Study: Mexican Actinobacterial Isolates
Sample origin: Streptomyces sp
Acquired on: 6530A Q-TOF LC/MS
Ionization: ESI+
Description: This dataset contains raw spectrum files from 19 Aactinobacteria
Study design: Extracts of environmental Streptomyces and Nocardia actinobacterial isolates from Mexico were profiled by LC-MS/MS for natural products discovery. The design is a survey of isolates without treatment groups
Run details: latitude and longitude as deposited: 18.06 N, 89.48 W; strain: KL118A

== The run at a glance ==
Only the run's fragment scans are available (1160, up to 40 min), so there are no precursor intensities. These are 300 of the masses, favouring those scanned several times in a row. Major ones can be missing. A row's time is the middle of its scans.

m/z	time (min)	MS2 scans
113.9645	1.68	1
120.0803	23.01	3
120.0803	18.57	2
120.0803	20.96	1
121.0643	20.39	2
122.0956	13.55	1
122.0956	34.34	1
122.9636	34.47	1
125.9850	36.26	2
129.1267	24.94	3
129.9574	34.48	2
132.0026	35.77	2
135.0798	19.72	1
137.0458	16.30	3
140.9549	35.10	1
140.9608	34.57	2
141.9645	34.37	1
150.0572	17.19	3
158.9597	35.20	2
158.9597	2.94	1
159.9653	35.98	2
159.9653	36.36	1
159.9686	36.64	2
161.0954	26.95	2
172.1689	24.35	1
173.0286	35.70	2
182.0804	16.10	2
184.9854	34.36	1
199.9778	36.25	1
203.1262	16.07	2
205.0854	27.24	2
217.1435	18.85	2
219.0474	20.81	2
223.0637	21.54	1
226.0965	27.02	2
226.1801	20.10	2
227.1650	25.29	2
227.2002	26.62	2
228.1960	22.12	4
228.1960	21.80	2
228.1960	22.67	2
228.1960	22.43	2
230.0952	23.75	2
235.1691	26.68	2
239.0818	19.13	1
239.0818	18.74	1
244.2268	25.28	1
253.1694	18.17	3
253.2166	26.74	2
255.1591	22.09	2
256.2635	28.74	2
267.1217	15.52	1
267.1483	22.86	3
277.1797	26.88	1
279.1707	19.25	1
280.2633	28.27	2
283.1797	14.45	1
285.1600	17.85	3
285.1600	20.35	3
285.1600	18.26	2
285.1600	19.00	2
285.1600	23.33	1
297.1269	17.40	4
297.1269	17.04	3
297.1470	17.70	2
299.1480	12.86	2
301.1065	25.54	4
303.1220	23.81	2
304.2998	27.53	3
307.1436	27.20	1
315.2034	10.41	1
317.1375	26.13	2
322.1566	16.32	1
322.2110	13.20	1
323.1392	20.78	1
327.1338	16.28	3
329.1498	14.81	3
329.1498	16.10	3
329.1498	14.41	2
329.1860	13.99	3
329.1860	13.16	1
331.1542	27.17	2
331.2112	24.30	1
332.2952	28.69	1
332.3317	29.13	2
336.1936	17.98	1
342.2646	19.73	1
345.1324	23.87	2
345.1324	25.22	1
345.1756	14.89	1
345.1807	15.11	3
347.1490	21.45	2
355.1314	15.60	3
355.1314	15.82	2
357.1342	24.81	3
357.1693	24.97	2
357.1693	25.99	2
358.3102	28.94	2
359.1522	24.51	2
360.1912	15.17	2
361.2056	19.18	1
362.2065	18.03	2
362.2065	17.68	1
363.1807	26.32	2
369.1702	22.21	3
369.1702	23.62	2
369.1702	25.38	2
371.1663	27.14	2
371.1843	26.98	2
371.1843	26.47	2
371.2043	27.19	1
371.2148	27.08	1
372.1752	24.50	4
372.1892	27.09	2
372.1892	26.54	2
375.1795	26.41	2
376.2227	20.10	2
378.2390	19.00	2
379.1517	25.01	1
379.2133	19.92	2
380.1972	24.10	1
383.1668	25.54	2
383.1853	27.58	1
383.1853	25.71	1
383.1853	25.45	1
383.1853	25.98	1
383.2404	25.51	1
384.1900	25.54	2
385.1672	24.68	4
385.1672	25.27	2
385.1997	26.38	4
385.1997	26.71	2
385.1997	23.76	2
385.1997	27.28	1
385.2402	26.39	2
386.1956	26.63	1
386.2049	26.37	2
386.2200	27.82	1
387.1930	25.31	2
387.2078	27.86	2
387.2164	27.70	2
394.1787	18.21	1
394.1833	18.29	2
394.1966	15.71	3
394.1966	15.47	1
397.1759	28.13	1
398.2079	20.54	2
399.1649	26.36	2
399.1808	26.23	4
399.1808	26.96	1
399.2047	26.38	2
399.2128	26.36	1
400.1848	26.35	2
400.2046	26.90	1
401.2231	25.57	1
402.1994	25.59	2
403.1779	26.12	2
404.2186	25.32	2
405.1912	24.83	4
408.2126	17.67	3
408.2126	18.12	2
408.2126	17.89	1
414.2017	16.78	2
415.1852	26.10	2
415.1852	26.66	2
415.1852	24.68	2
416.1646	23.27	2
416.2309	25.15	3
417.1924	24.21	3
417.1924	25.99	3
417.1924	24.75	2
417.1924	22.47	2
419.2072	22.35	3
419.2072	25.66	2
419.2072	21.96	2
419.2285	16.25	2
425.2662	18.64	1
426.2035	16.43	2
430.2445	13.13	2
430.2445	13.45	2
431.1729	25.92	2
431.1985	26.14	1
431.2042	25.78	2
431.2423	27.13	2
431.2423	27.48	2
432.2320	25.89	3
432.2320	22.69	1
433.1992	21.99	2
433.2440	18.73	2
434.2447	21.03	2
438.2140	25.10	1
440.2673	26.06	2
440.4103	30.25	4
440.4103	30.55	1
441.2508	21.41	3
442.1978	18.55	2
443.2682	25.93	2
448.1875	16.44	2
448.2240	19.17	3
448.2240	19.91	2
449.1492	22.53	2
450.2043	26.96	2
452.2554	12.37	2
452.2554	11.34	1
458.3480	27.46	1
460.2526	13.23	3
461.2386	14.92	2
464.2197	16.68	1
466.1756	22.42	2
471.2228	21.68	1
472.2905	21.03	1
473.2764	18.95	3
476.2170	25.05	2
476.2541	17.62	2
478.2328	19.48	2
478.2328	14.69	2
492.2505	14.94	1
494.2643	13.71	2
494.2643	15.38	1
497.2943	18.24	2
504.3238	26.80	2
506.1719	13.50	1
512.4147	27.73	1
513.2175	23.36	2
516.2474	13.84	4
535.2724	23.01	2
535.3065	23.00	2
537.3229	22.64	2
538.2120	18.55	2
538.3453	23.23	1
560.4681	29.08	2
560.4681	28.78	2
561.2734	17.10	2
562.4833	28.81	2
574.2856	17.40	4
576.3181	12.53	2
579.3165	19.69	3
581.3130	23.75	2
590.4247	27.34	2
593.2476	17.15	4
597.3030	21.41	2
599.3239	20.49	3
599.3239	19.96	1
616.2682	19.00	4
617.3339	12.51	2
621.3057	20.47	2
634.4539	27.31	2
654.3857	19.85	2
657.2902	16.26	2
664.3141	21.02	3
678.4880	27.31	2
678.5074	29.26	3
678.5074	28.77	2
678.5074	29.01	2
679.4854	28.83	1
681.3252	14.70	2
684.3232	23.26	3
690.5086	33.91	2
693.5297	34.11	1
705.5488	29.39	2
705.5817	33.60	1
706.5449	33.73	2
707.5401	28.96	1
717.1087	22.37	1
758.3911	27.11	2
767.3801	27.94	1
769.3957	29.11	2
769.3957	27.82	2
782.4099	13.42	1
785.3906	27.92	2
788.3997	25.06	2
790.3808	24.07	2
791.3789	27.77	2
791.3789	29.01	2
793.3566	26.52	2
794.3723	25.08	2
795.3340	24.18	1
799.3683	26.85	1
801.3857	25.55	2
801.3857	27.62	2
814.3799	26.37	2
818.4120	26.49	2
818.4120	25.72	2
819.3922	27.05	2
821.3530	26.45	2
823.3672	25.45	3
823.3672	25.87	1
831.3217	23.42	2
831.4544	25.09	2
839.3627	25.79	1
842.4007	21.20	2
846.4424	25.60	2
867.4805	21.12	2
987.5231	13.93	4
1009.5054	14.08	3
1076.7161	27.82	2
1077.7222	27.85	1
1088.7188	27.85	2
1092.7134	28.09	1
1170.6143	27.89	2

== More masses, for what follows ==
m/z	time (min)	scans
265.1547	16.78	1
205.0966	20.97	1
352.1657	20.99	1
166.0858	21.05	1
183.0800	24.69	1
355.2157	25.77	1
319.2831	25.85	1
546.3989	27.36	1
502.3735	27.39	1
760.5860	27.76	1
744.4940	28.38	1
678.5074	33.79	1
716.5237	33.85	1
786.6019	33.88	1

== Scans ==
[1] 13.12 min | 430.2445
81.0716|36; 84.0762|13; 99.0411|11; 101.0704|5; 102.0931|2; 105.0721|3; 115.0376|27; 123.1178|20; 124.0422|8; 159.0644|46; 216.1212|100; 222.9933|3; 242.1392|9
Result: Likely COC(=O)CCC(=O)OCCN1C(C)(C)CC(OC(=O)CCC(=O)OC)CC1(C)C (C21H35NO8, [M+H]+). (p = 0.76). Class: Carboxylic acids and derivatives.
Fragment ions: 81.0716 C6H9+ | 115.0376 C5H7O3+ from *C(=O)CCC(=O)OC | 123.1178 C9H15+ | 159.0644 C7H11O4+ from *CCOC(=O)CCC(=O)OC | 216.1212 C10H18NO4+ | 242.1392 C12H20NO4+
Candidates for C21H35NO8 [M+H]+, with the chance of each: COC(=O)CCC(=O)OCCN1C(C)(C)CC(OC(=O)CCC(=O)OC)CC1(C)C: 76% | something else: 24%

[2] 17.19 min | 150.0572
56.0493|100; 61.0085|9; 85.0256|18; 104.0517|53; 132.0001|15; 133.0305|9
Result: Formula C5H11NO2S, ion [M+H]+. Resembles Methionine (CSCCC(N)C(=O)O) but not peak for peak; possibly an isomer. (Carboxylic acids and derivatives).
Fragment ions: 56.0493 C3H6N+ (loss of C2H6O2S) | 104.0517 C4H10NS+ (loss of CH2O2) | 133.0305 C5H9O2S+ (loss of NH3)

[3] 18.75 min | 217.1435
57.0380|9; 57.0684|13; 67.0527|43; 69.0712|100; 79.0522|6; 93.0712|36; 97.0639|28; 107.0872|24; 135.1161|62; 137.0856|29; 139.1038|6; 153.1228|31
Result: Tentatively Undecanedioic acid, O=C(O)CCCCCCCCCC(=O)O or a related isomer (C11H20O4, [M+H]+). (p = 0.62). Class: Fatty Acyls.
Fragment ions: 57.0684 C4H9+ | 67.0527 C5H7+ | 69.0712 C5H9+ | 93.0712 C7H9+ | 97.0639 C6H9O+ | 107.0872 C8H11+ | 135.1161 C10H15+
Candidates for C11H20O4 [M+H]+, with the chance of each: Undecanedioic acid, O=C(O)CCCCCCCCCC(=O)O: 46% | something else: 54%

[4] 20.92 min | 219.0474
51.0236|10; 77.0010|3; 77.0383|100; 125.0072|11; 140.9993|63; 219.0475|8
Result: [M+H]+ of C12H10O2S: Diphenylsulfone, O=S(=O)(c1ccccc1)c1ccccc1. (p = 0.91).
Fragment ions: 51.0236 C4H3+ | 77.0383 C6H5+ phenyl | 125.0072 C6H5OS+ (loss of C6H6O) | 140.9993 C6H5O2S+ from *S(=O)(=O)c1ccccc1 | 219.0475 C12H11O2S+ (precursor)
Candidates for C12H10O2S [M+H]+, with the chance of each: Diphenylsulfone, O=S(=O)(c1ccccc1)c1ccccc1: 91% | something else: 9%

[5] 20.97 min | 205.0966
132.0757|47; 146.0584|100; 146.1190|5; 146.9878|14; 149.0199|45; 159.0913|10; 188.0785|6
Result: Tentatively Tryptophan, NC(Cc1c[nH]c2ccccc12)C(=O)O (C11H12N2O2, [M+H]+). Some main peaks are unassigned, so the spectrum may be mixed.

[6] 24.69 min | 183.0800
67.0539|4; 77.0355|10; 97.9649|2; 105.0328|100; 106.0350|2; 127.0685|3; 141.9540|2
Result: Likely Benzophenone, O=C(c1ccccc1)c1ccccc1 (C13H10O, [M+H]+). (p = 0.86). Class: Benzene and substituted derivatives.
Fragment ions: 67.0539 C5H7+ | 105.0328 C7H5O+ benzoyl
Candidates for C13H10O [M+H]+, with the chance of each: Benzophenone, O=C(c1ccccc1)c1ccccc1: 86% | something else: 14%

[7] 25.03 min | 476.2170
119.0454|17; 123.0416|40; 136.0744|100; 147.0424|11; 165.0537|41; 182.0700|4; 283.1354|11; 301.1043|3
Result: Tentatively Phe-Phe-Tyr, NC(Cc1ccccc1)C(=O)NC(Cc1ccccc1)C(=O)NC(Cc1ccc(O)cc1)C(=O)O or a related isomer (C27H29N3O5, [M+H]+). (p = 0.52).
Fragment ions: 119.0454 C3H7N2O3+ | 123.0416 C2H7N2O4+ | 136.0744 C8H10NO+ | 165.0537 C9H9O3+
Candidates for C27H29N3O5 [M+H]+, with the chance of each: Phe-Phe-Tyr, NC(Cc1ccccc1)C(=O)NC(Cc1ccccc1)C(=O)NC(Cc1ccc(O)cc1)C(=O)O: 37% | Tyr-Phe-Phe, NC(Cc1ccc(O)cc1)C(=O)NC(Cc1ccccc1)C(=O)NC(Cc1ccccc1)C(=O)O: 13% | something else: 50%

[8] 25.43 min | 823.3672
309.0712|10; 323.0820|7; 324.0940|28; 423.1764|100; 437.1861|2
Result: Tentatively Schisandrin B, COc1cc2c(c(OC)c1OC)-c1c(cc3c(c1OC)OCO3)CC(C)C(C)C2 (C23H28O6, [2M+Na]+). Another ion of the same compound would help confirm this. (p = 0.56)

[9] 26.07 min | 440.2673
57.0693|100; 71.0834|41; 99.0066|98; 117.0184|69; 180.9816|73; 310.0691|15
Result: Tentatively Docusate, CCCCC(CC)COC(=O)CC(C(=O)OCC(CC)CCCC)S(=O)(=O)O or a related isomer (C20H38O7S, [M+NH4]+). (p = 0.65). Class: Fatty Acyls.
Fragment ions: 57.0693 C4H9+ | 99.0066 C4H3O3+ | 117.0184 C4H5O4+ | 180.9816 C4H5O6S+
Candidates for C20H38O7S [M+NH4]+, with the chance of each: Docusate, CCCCC(CC)COC(=O)CC(C(=O)OCC(CC)CCCC)S(=O)(=O)O: 38% | 1,4-dioctoxy-1,4-dioxobutane-2-sulfonic acid, CCCCCCCCOC(=O)CC(C(=O)OCCCCCCCC)S(=O)(=O)O: 8% | CC(COC(=O)CC(C(=O)OCC(C)CC(C)(C)C)S(=O)(=O)O)CC(C)(C)C: 5% | something else: 49%

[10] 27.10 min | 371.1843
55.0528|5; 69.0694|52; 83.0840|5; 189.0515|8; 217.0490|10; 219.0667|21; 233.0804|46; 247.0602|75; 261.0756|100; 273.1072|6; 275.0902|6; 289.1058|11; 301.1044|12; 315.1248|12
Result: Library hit: Furaquinocin C; C22H26O5; [M+H]+; COC1=C(C)C(=O)c2c(cc(O)c3c2OC(C)C3(C)CCC=C(C)C)C1=O.
Fragment ions: 55.0528 C4H7+ from *C=C(C)C | 69.0694 C5H9+ from *CC=C(C)C | 83.0840 C6H11+ from *CCC=C(C)C | 217.0490 C12H9O4+ | 219.0667 C12H11O4+ | 233.0804 C13H13O4+ | 247.0602 C13H11O5+ | 261.0756 C14H13O5+ | 275.0902 C15H15O5+ (loss of C7H12) | 289.1058 C16H17O5+ from *C1(C)c2c(O)cc3c(c2OC1C)C(=O)C(C)=C(OC)C3=O | 301.1044 C17H17O5+ from *CC1(C)c2c(O)cc3c(c2OC1C)C(=O)C(C)=C(OC)C3=O | 315.1248 C18H19O5+ from *CCC1(C)c2c(O)cc3c(c2OC1C)C(=O)C(C)=C(OC)C3=O

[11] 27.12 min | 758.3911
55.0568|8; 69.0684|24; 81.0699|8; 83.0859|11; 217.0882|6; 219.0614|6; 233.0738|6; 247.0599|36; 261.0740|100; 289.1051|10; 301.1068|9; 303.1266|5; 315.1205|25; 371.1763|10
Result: Tentatively Furaquinocin C, COC1=C(C)C(=O)c2c(cc(O)c3c2OC(C)C3(C)CCC=C(C)C)C1=O (C22H26O5, [2M+NH4]+). (p = 0.68). Class: Naphthofurans. Another ion of the same compound would help confirm this.
Fragment ions: 69.0684 C5H9+ | 81.0699 C6H9+ | 83.0859 C6H11+ | 247.0599 C13H11O5+ | 261.0740 C14H13O5+ | 289.1051 C16H17O5+ | 301.1068 C17H17O5+ | 303.1266 C10H23O10+ | 315.1205 C18H19O5+ | 371.1763 C29H23+

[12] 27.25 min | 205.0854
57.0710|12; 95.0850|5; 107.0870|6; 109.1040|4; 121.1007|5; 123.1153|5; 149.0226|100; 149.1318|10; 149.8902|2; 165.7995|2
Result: Tentatively Monobutyl phthalate, CCCCOC(=O)c1ccccc1C(=O)O (C12H14O4, [M+H-H2O]+). (p = 0.55). Class: Benzene and substituted derivatives.
Fragment ions: 57.0710 C4H9+ | 107.0870 C8H11+ (loss of C4H2O3) | 121.1007 C9H13+ (loss of C3O3) | 149.0226 C8H5O3+ (loss of C4H8)
Candidates for C12H14O4 [M+H-H2O]+, with the chance of each: Monobutyl phthalate, CCCCOC(=O)c1ccccc1C(=O)O: 55% | something else: 45%

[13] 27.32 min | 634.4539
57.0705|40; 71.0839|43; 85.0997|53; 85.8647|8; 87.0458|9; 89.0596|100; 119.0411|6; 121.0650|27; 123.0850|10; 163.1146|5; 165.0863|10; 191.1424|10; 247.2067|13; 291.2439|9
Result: Nonoxynol-9, CCCCCCCCCc1ccc(OCCOCCOCCOCCOCCOCCOCCOCCOCCO)cc1 or a close isomer (C33H60O10, [M+NH4]+). (p = 0.94). Class: Phenol ethers.
Fragment ions: 57.0705 C4H9+ | 71.0839 C5H11+ | 85.0997 C6H13+ | 87.0458 C4H7O2+ | 89.0596 C4H9O2+ | 121.0650 C8H9O+ | 191.1424 C13H19O+ | 247.2067 C17H27O+
Candidates for C33H60O10 [M+NH4]+, with the chance of each: Nonoxynol-9, CCCCCCCCCc1ccc(OCCOCCOCCOCCOCCOCCOCCOCCOCCO)cc1: 43% | something else: 57%

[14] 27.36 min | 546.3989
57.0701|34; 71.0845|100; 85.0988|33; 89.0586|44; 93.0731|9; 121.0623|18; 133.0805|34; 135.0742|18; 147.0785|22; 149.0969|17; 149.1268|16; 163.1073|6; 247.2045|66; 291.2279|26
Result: Tentatively CCCCCCCCCc1ccc(OCCOCCOCCOCCOCCOCCOCCO)cc1 or a related isomer (C29H52O8, [M+NH4]+). (p = 0.52). Class: Phenol ethers.
Fragment ions: 57.0701 C4H9+ | 71.0845 C5H11+ | 147.0785 C10H11O+ | 149.0969 C10H13O+ | 247.2045 C17H27O+ | 291.2279 C19H31O2+
Candidates for C29H52O8 [M+NH4]+, with the chance of each: CCCCCCCCCc1ccc(OCCOCCOCCOCCOCCOCCOCCO)cc1: 40% | CCCCCCC(C)(C)c1ccc(OCCOCCOCCOCCOCCOCCOCCO)cc1: 6% | CCC(C)CCC(CC)c1ccc(OCCOCCOCCOCCOCCOCCOCCO)cc1: 5% | CC(C)CCCCCCc1ccc(OCCOCCOCCOCCOCCOCCOCCO)cc1: 3% | something else: 46%

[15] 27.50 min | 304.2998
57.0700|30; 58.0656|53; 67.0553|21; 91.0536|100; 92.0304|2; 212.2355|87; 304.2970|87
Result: Benzododecinium, CCCCCCCCCCCC[N+](C)(C)Cc1ccccc1 or a close isomer (C21H38N, [M]+). (p = 0.94). Class: Benzene and substituted derivatives.
Fragment ions: 57.0700 C4H9+ | 58.0656 C3H8N+ | 67.0553 C5H7+ | 91.0536 C7H7+ | 212.2355 C14H30N+ (loss of C7H8) | 304.2970 C21H38N+ (precursor)

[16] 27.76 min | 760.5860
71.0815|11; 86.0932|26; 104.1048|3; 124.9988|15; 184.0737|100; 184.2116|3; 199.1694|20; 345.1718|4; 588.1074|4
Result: phosphatidylcholine; PC 34:1; C42H82NO8P; [M+H]+. Only the total of carbons and double bonds is known.
Fragment ions: 124.9988 C2H6O4P+ | 199.1694 C12H23O2+

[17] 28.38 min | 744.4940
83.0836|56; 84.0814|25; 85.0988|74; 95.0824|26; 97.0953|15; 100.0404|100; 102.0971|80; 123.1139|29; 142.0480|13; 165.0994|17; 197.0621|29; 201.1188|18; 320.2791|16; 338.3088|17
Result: [M+H]+ of C40H65N5O8; probably Nocardichelin A, CCCCCCCCCCCCCC=CC(=O)N(O)CCCCCNC(=O)CCC(=O)N(O)CCCCCNC(=O)C1COC(c2ccccc2O)=N1 or a near isomer. (p = 0.83).
Fragment ions: 83.0836 C6H11+ | 84.0814 C5H10N+ | 100.0404 C4H6NO2+ | 338.3088 C21H40NO2+

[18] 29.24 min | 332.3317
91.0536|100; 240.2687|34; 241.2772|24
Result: Benzyl-dimethyl-tetradecylammonium, CCCCCCCCCCCCCC[N+](C)(C)Cc1ccccc1 or a close isomer (C23H42N, [M]+). (p = 0.95).
Fragment ions: 91.0536 C7H7+ | 240.2687 C16H34N+ (loss of C7H8)

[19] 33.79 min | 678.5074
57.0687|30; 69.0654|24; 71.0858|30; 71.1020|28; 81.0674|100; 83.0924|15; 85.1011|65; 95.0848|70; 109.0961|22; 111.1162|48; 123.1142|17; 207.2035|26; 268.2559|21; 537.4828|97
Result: Lipid: PE 31:0 (C36H72NO8P, [M+H]+).
Fragment ions: 57.0687 C4H9+ | 71.0858 C5H11+ | 85.1011 C6H13+ | 95.0848 C7H11+ | 111.1162 C8H15+ | 537.4828 C34H65O4+

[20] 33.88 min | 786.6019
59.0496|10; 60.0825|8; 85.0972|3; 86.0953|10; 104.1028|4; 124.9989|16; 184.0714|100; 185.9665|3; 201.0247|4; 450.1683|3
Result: phosphatidylcholine; PC 36:2; C44H84NO8P; [M+H]+. Sum composition; the individual chains are not resolved.
Fragment ions: 59.0496 C3H7O+ | 60.0825 C3H10N+ | 86.0953 C5H12N+ | 124.9989 C2H6O4P+ | 184.0714 C5H15NO4P+

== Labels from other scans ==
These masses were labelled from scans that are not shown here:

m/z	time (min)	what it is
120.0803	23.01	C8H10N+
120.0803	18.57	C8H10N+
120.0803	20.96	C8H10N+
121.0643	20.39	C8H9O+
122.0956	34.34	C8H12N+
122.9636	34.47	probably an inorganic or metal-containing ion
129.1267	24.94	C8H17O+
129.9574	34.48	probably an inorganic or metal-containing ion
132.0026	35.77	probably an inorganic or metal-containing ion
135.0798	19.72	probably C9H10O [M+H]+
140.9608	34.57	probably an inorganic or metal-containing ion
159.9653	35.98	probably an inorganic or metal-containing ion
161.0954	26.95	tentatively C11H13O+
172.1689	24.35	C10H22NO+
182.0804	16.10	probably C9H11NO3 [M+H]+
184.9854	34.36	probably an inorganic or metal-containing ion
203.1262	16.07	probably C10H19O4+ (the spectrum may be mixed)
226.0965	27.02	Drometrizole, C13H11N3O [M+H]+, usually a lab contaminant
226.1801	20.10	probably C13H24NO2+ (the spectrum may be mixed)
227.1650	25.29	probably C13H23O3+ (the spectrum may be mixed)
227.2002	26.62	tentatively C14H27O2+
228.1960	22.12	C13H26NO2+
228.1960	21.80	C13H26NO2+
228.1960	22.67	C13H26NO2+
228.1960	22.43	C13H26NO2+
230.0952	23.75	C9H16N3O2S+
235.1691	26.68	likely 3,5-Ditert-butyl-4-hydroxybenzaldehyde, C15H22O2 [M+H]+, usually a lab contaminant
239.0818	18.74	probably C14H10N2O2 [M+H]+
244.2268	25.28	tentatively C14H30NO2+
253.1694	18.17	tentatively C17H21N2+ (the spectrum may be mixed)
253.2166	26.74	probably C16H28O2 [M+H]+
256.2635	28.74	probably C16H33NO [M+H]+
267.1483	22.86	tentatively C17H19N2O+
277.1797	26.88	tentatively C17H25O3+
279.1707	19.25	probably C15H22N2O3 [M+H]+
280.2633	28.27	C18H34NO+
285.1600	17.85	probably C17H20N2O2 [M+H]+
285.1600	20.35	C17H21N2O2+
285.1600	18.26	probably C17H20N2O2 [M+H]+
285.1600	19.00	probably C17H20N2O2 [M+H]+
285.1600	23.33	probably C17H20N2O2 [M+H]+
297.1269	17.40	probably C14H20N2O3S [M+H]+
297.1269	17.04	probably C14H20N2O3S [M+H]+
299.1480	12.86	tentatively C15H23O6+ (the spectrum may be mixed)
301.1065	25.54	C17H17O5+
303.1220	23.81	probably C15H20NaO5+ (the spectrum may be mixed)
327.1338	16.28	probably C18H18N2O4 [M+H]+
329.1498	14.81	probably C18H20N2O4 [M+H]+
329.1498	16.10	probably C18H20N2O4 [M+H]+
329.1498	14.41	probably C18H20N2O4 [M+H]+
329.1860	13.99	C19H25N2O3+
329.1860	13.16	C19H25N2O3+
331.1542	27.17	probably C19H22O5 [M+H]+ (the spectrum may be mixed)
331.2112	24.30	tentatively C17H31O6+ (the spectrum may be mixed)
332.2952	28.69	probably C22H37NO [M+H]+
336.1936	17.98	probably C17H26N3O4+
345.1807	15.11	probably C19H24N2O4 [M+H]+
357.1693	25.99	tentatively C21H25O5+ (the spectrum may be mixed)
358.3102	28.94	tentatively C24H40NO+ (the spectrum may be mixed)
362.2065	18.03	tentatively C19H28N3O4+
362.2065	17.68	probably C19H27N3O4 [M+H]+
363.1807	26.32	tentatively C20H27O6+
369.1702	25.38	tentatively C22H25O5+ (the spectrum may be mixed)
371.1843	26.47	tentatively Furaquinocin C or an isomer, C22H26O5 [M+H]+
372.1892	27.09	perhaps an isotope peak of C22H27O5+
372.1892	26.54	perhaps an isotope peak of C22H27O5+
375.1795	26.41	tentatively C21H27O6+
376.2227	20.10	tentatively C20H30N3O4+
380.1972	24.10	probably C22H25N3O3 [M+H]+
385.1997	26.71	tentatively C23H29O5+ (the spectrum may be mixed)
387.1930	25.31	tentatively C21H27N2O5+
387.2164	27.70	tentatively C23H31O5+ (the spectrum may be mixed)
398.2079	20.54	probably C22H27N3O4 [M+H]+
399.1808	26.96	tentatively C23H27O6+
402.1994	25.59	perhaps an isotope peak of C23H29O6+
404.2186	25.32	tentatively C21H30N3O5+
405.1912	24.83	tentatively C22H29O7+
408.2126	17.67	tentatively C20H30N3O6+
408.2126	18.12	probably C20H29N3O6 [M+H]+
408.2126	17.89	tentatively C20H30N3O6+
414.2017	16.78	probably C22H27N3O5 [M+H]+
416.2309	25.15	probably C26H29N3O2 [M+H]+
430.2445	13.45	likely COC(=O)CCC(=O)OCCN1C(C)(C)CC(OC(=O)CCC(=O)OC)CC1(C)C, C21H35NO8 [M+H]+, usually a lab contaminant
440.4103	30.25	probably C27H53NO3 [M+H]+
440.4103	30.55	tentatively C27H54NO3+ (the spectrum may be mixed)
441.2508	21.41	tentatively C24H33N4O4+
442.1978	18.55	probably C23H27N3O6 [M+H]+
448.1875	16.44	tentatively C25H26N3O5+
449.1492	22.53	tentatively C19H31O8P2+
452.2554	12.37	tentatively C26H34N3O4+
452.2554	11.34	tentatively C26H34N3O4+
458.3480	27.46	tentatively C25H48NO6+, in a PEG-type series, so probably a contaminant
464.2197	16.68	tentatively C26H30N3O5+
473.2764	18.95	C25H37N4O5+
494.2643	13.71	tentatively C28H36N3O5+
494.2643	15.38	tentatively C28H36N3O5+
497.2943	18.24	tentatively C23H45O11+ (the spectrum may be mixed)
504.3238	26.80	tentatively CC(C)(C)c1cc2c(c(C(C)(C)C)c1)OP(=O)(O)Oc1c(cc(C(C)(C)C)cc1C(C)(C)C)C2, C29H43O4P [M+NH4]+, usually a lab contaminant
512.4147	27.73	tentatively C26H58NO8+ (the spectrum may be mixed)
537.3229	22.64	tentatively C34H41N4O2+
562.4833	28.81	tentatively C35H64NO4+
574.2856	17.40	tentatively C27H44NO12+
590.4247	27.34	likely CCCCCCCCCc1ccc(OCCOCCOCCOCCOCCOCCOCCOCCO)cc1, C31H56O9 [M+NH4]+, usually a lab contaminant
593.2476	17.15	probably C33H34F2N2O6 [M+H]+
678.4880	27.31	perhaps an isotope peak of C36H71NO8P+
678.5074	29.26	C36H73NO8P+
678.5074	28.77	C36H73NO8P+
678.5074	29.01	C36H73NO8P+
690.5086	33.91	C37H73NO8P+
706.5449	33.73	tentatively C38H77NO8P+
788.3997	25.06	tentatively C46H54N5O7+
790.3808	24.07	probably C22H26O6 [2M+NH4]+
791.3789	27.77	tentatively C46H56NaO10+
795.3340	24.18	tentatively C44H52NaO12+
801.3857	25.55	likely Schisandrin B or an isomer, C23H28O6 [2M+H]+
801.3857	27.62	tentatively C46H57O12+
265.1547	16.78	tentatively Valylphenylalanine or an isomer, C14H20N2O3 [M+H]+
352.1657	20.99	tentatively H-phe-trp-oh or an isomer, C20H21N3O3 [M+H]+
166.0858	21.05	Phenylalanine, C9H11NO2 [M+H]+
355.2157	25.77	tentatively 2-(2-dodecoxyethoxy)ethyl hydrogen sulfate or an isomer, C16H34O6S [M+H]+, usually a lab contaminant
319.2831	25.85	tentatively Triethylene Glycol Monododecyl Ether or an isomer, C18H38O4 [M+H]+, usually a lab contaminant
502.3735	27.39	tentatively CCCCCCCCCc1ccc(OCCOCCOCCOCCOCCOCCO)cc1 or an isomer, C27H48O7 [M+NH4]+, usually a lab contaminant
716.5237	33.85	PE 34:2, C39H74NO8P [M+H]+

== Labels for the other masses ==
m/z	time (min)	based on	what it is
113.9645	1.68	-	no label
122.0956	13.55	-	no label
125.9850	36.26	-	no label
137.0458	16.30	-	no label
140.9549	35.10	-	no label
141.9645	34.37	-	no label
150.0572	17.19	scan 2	tentatively Methionine or an isomer, C5H11NO2S [M+H]+
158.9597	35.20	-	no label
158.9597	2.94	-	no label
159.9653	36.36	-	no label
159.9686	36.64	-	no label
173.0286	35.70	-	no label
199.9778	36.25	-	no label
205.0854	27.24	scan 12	tentatively Monobutyl phthalate, C12H14O4 [M+H-H2O]+, usually a lab contaminant
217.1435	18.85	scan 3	tentatively Undecanedioic acid or an isomer, C11H20O4 [M+H]+
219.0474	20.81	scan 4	Diphenylsulfone, C12H10O2S [M+H]+, usually a lab contaminant
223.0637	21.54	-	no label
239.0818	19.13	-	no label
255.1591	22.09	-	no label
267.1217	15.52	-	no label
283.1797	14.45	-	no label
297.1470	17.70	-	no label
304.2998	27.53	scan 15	Benzododecinium or an isomer, C21H38N [M]+, usually a lab contaminant
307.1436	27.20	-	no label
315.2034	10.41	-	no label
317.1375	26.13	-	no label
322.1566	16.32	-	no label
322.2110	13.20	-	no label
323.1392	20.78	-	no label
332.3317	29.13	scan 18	Benzyl-dimethyl-tetradecylammonium or an isomer, C23H42N [M]+, usually a lab contaminant
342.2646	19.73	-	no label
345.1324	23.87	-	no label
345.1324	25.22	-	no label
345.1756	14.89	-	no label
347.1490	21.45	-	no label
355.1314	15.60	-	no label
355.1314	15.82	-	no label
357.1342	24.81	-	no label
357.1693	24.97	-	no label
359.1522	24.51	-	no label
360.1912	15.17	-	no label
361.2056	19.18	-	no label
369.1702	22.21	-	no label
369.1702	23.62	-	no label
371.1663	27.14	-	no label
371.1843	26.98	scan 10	putatively Furaquinocin C, C22H26O5 [M+H]+
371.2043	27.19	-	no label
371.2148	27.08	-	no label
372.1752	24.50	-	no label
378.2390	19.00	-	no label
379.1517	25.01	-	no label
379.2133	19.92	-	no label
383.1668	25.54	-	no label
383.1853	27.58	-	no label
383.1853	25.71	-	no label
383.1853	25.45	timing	probably [M+H-H2O]+ of the molecule that gives 823.3672 (tentatively Schisandrin B)
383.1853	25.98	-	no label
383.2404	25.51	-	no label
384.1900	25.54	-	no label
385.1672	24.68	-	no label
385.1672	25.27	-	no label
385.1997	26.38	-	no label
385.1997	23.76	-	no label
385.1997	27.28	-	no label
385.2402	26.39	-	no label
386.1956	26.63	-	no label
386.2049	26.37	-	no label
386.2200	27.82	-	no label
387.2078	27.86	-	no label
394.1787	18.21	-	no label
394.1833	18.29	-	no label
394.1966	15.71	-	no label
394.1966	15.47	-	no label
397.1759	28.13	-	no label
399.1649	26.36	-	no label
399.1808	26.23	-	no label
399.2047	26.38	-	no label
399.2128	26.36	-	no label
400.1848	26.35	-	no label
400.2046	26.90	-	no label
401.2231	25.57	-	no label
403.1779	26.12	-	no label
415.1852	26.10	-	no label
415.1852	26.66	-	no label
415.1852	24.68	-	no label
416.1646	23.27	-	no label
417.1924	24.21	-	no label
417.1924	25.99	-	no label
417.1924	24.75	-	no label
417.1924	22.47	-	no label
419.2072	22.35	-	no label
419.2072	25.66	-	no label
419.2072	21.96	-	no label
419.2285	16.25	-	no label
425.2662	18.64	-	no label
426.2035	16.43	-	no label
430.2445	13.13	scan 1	likely COC(=O)CCC(=O)OCCN1C(C)(C)CC(OC(=O)CCC(=O)OC)CC1(C)C, C21H35NO8 [M+H]+, usually a lab contaminant
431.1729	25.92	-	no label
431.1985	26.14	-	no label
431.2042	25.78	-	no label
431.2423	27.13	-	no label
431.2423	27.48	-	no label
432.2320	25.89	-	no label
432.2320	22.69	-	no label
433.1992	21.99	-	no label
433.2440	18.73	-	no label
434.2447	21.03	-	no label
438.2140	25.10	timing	probably [M+Na]+ of the molecule that gives 416.2309 (C26H29N3O2)
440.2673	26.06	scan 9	tentatively Docusate or an isomer, C20H38O7S [M+NH4]+, usually a lab contaminant
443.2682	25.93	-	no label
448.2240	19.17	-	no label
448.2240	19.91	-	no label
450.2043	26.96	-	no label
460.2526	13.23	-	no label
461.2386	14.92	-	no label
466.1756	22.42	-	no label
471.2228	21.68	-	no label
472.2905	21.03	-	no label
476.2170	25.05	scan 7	tentatively Phe-Phe-Tyr or an isomer, C27H29N3O5 [M+H]+
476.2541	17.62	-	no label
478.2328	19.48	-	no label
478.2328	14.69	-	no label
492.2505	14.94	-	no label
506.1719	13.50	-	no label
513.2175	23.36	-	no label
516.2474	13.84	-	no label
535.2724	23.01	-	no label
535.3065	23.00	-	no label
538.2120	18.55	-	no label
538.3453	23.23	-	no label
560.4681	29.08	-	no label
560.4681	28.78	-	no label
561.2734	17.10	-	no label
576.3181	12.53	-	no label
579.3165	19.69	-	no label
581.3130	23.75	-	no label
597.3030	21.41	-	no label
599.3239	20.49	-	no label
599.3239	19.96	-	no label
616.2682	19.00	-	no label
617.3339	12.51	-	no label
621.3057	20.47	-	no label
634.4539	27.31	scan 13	Nonoxynol-9 or an isomer, C33H60O10 [M+NH4]+, usually a lab contaminant
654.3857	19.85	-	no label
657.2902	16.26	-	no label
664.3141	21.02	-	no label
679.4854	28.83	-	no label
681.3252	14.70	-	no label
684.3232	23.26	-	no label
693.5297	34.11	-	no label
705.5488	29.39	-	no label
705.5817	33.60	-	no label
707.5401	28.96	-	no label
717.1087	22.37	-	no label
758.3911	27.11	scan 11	tentatively Furaquinocin C, C22H26O5 [2M+NH4]+
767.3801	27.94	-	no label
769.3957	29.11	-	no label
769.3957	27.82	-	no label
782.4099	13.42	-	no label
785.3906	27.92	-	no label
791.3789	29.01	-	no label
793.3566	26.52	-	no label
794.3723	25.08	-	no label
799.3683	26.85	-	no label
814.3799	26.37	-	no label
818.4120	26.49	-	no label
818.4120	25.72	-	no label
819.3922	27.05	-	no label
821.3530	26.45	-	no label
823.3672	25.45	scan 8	tentatively Schisandrin B, C23H28O6 [2M+Na]+
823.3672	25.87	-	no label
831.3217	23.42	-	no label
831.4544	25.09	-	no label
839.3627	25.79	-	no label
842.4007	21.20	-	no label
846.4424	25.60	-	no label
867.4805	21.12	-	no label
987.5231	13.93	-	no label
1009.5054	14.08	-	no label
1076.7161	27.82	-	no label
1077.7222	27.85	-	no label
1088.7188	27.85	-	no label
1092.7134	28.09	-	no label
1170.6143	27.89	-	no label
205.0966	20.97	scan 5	tentatively Tryptophan, C11H12N2O2 [M+H]+ (the spectrum may be mixed)
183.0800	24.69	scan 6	likely Benzophenone, C13H10O [M+H]+, usually a lab contaminant
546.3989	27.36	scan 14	tentatively CCCCCCCCCc1ccc(OCCOCCOCCOCCOCCOCCOCCO)cc1 or an isomer, C29H52O8 [M+NH4]+, usually a lab contaminant
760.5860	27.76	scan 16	PC 34:1, C42H82NO8P [M+H]+
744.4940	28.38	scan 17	likely Nocardichelin A or an isomer, C40H65N5O8 [M+H]+
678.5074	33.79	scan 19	PE 31:0, C36H72NO8P [M+H]+
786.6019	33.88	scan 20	PC 36:2, C44H84NO8P [M+H]+

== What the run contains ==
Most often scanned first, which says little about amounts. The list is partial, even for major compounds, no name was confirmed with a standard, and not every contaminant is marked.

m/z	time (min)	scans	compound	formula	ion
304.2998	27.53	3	Benzododecinium or an isomer, usually a lab contaminant	C21H38N	[M]+
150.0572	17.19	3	tentatively Methionine or an isomer	C5H11NO2S	[M+H]+
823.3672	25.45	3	tentatively Schisandrin B	C23H28O6	[2M+Na]+
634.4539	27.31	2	Nonoxynol-9 or an isomer, usually a lab contaminant	C33H60O10	[M+NH4]+
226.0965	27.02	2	Drometrizole, usually a lab contaminant	C13H11N3O	[M+H]+
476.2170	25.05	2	tentatively Phe-Phe-Tyr or an isomer	C27H29N3O5	[M+H]+
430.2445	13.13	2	likely COC(=O)CCC(=O)OCCN1C(C)(C)CC(OC(=O)CCC(=O)OC)CC1(C)C, usually a lab contaminant	C21H35NO8	[M+H]+
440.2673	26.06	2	tentatively Docusate or an isomer, usually a lab contaminant	C20H38O7S	[M+NH4]+
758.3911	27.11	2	tentatively Furaquinocin C	C22H26O5	[2M+NH4]+
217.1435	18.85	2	tentatively Undecanedioic acid or an isomer	C11H20O4	[M+H]+
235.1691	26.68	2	likely 3,5-Ditert-butyl-4-hydroxybenzaldehyde, usually a lab contaminant	C15H22O2	[M+H]+
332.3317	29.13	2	Benzyl-dimethyl-tetradecylammonium or an isomer, usually a lab contaminant	C23H42N	[M]+
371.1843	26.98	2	putatively Furaquinocin C	C22H26O5	[M+H]+
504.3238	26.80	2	tentatively CC(C)(C)c1cc2c(c(C(C)(C)C)c1)OP(=O)(O)Oc1c(cc(C(C)(C)C)cc1C(C)(C)C)C2, usually a lab contaminant	C29H43O4P	[M+NH4]+
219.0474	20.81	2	Diphenylsulfone, usually a lab contaminant	C12H10O2S	[M+H]+
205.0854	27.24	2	tentatively Monobutyl phthalate, usually a lab contaminant	C12H14O4	[M+H-H2O]+
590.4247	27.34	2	likely CCCCCCCCCc1ccc(OCCOCCOCCOCCOCCOCCOCCOCCO)cc1, usually a lab contaminant	C31H56O9	[M+NH4]+
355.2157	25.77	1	tentatively 2-(2-dodecoxyethoxy)ethyl hydrogen sulfate or an isomer, usually a lab contaminant	C16H34O6S	[M+H]+
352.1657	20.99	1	tentatively H-phe-trp-oh or an isomer	C20H21N3O3	[M+H]+
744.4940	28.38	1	likely Nocardichelin A or an isomer	C40H65N5O8	[M+H]+
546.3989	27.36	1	tentatively CCCCCCCCCc1ccc(OCCOCCOCCOCCOCCOCCOCCO)cc1 or an isomer, usually a lab contaminant	C29H52O8	[M+NH4]+
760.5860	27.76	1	PC 34:1	C42H82NO8P	[M+H]+
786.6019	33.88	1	PC 36:2	C44H84NO8P	[M+H]+
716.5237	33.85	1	PE 34:2	C39H74NO8P	[M+H]+
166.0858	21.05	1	Phenylalanine	C9H11NO2	[M+H]+
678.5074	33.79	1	PE 31:0	C36H72NO8P	[M+H]+
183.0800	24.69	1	likely Benzophenone, usually a lab contaminant	C13H10O	[M+H]+
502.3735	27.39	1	tentatively CCCCCCCCCc1ccc(OCCOCCOCCOCCOCCOCCO)cc1 or an isomer, usually a lab contaminant	C27H48O7	[M+NH4]+
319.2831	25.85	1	tentatively Triethylene Glycol Monododecyl Ether or an isomer, usually a lab contaminant	C18H38O4	[M+H]+
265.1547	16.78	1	tentatively Valylphenylalanine or an isomer	C14H20N2O3	[M+H]+
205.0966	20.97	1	tentatively Tryptophan (the spectrum may be mixed)	C11H12N2O2	[M+H]+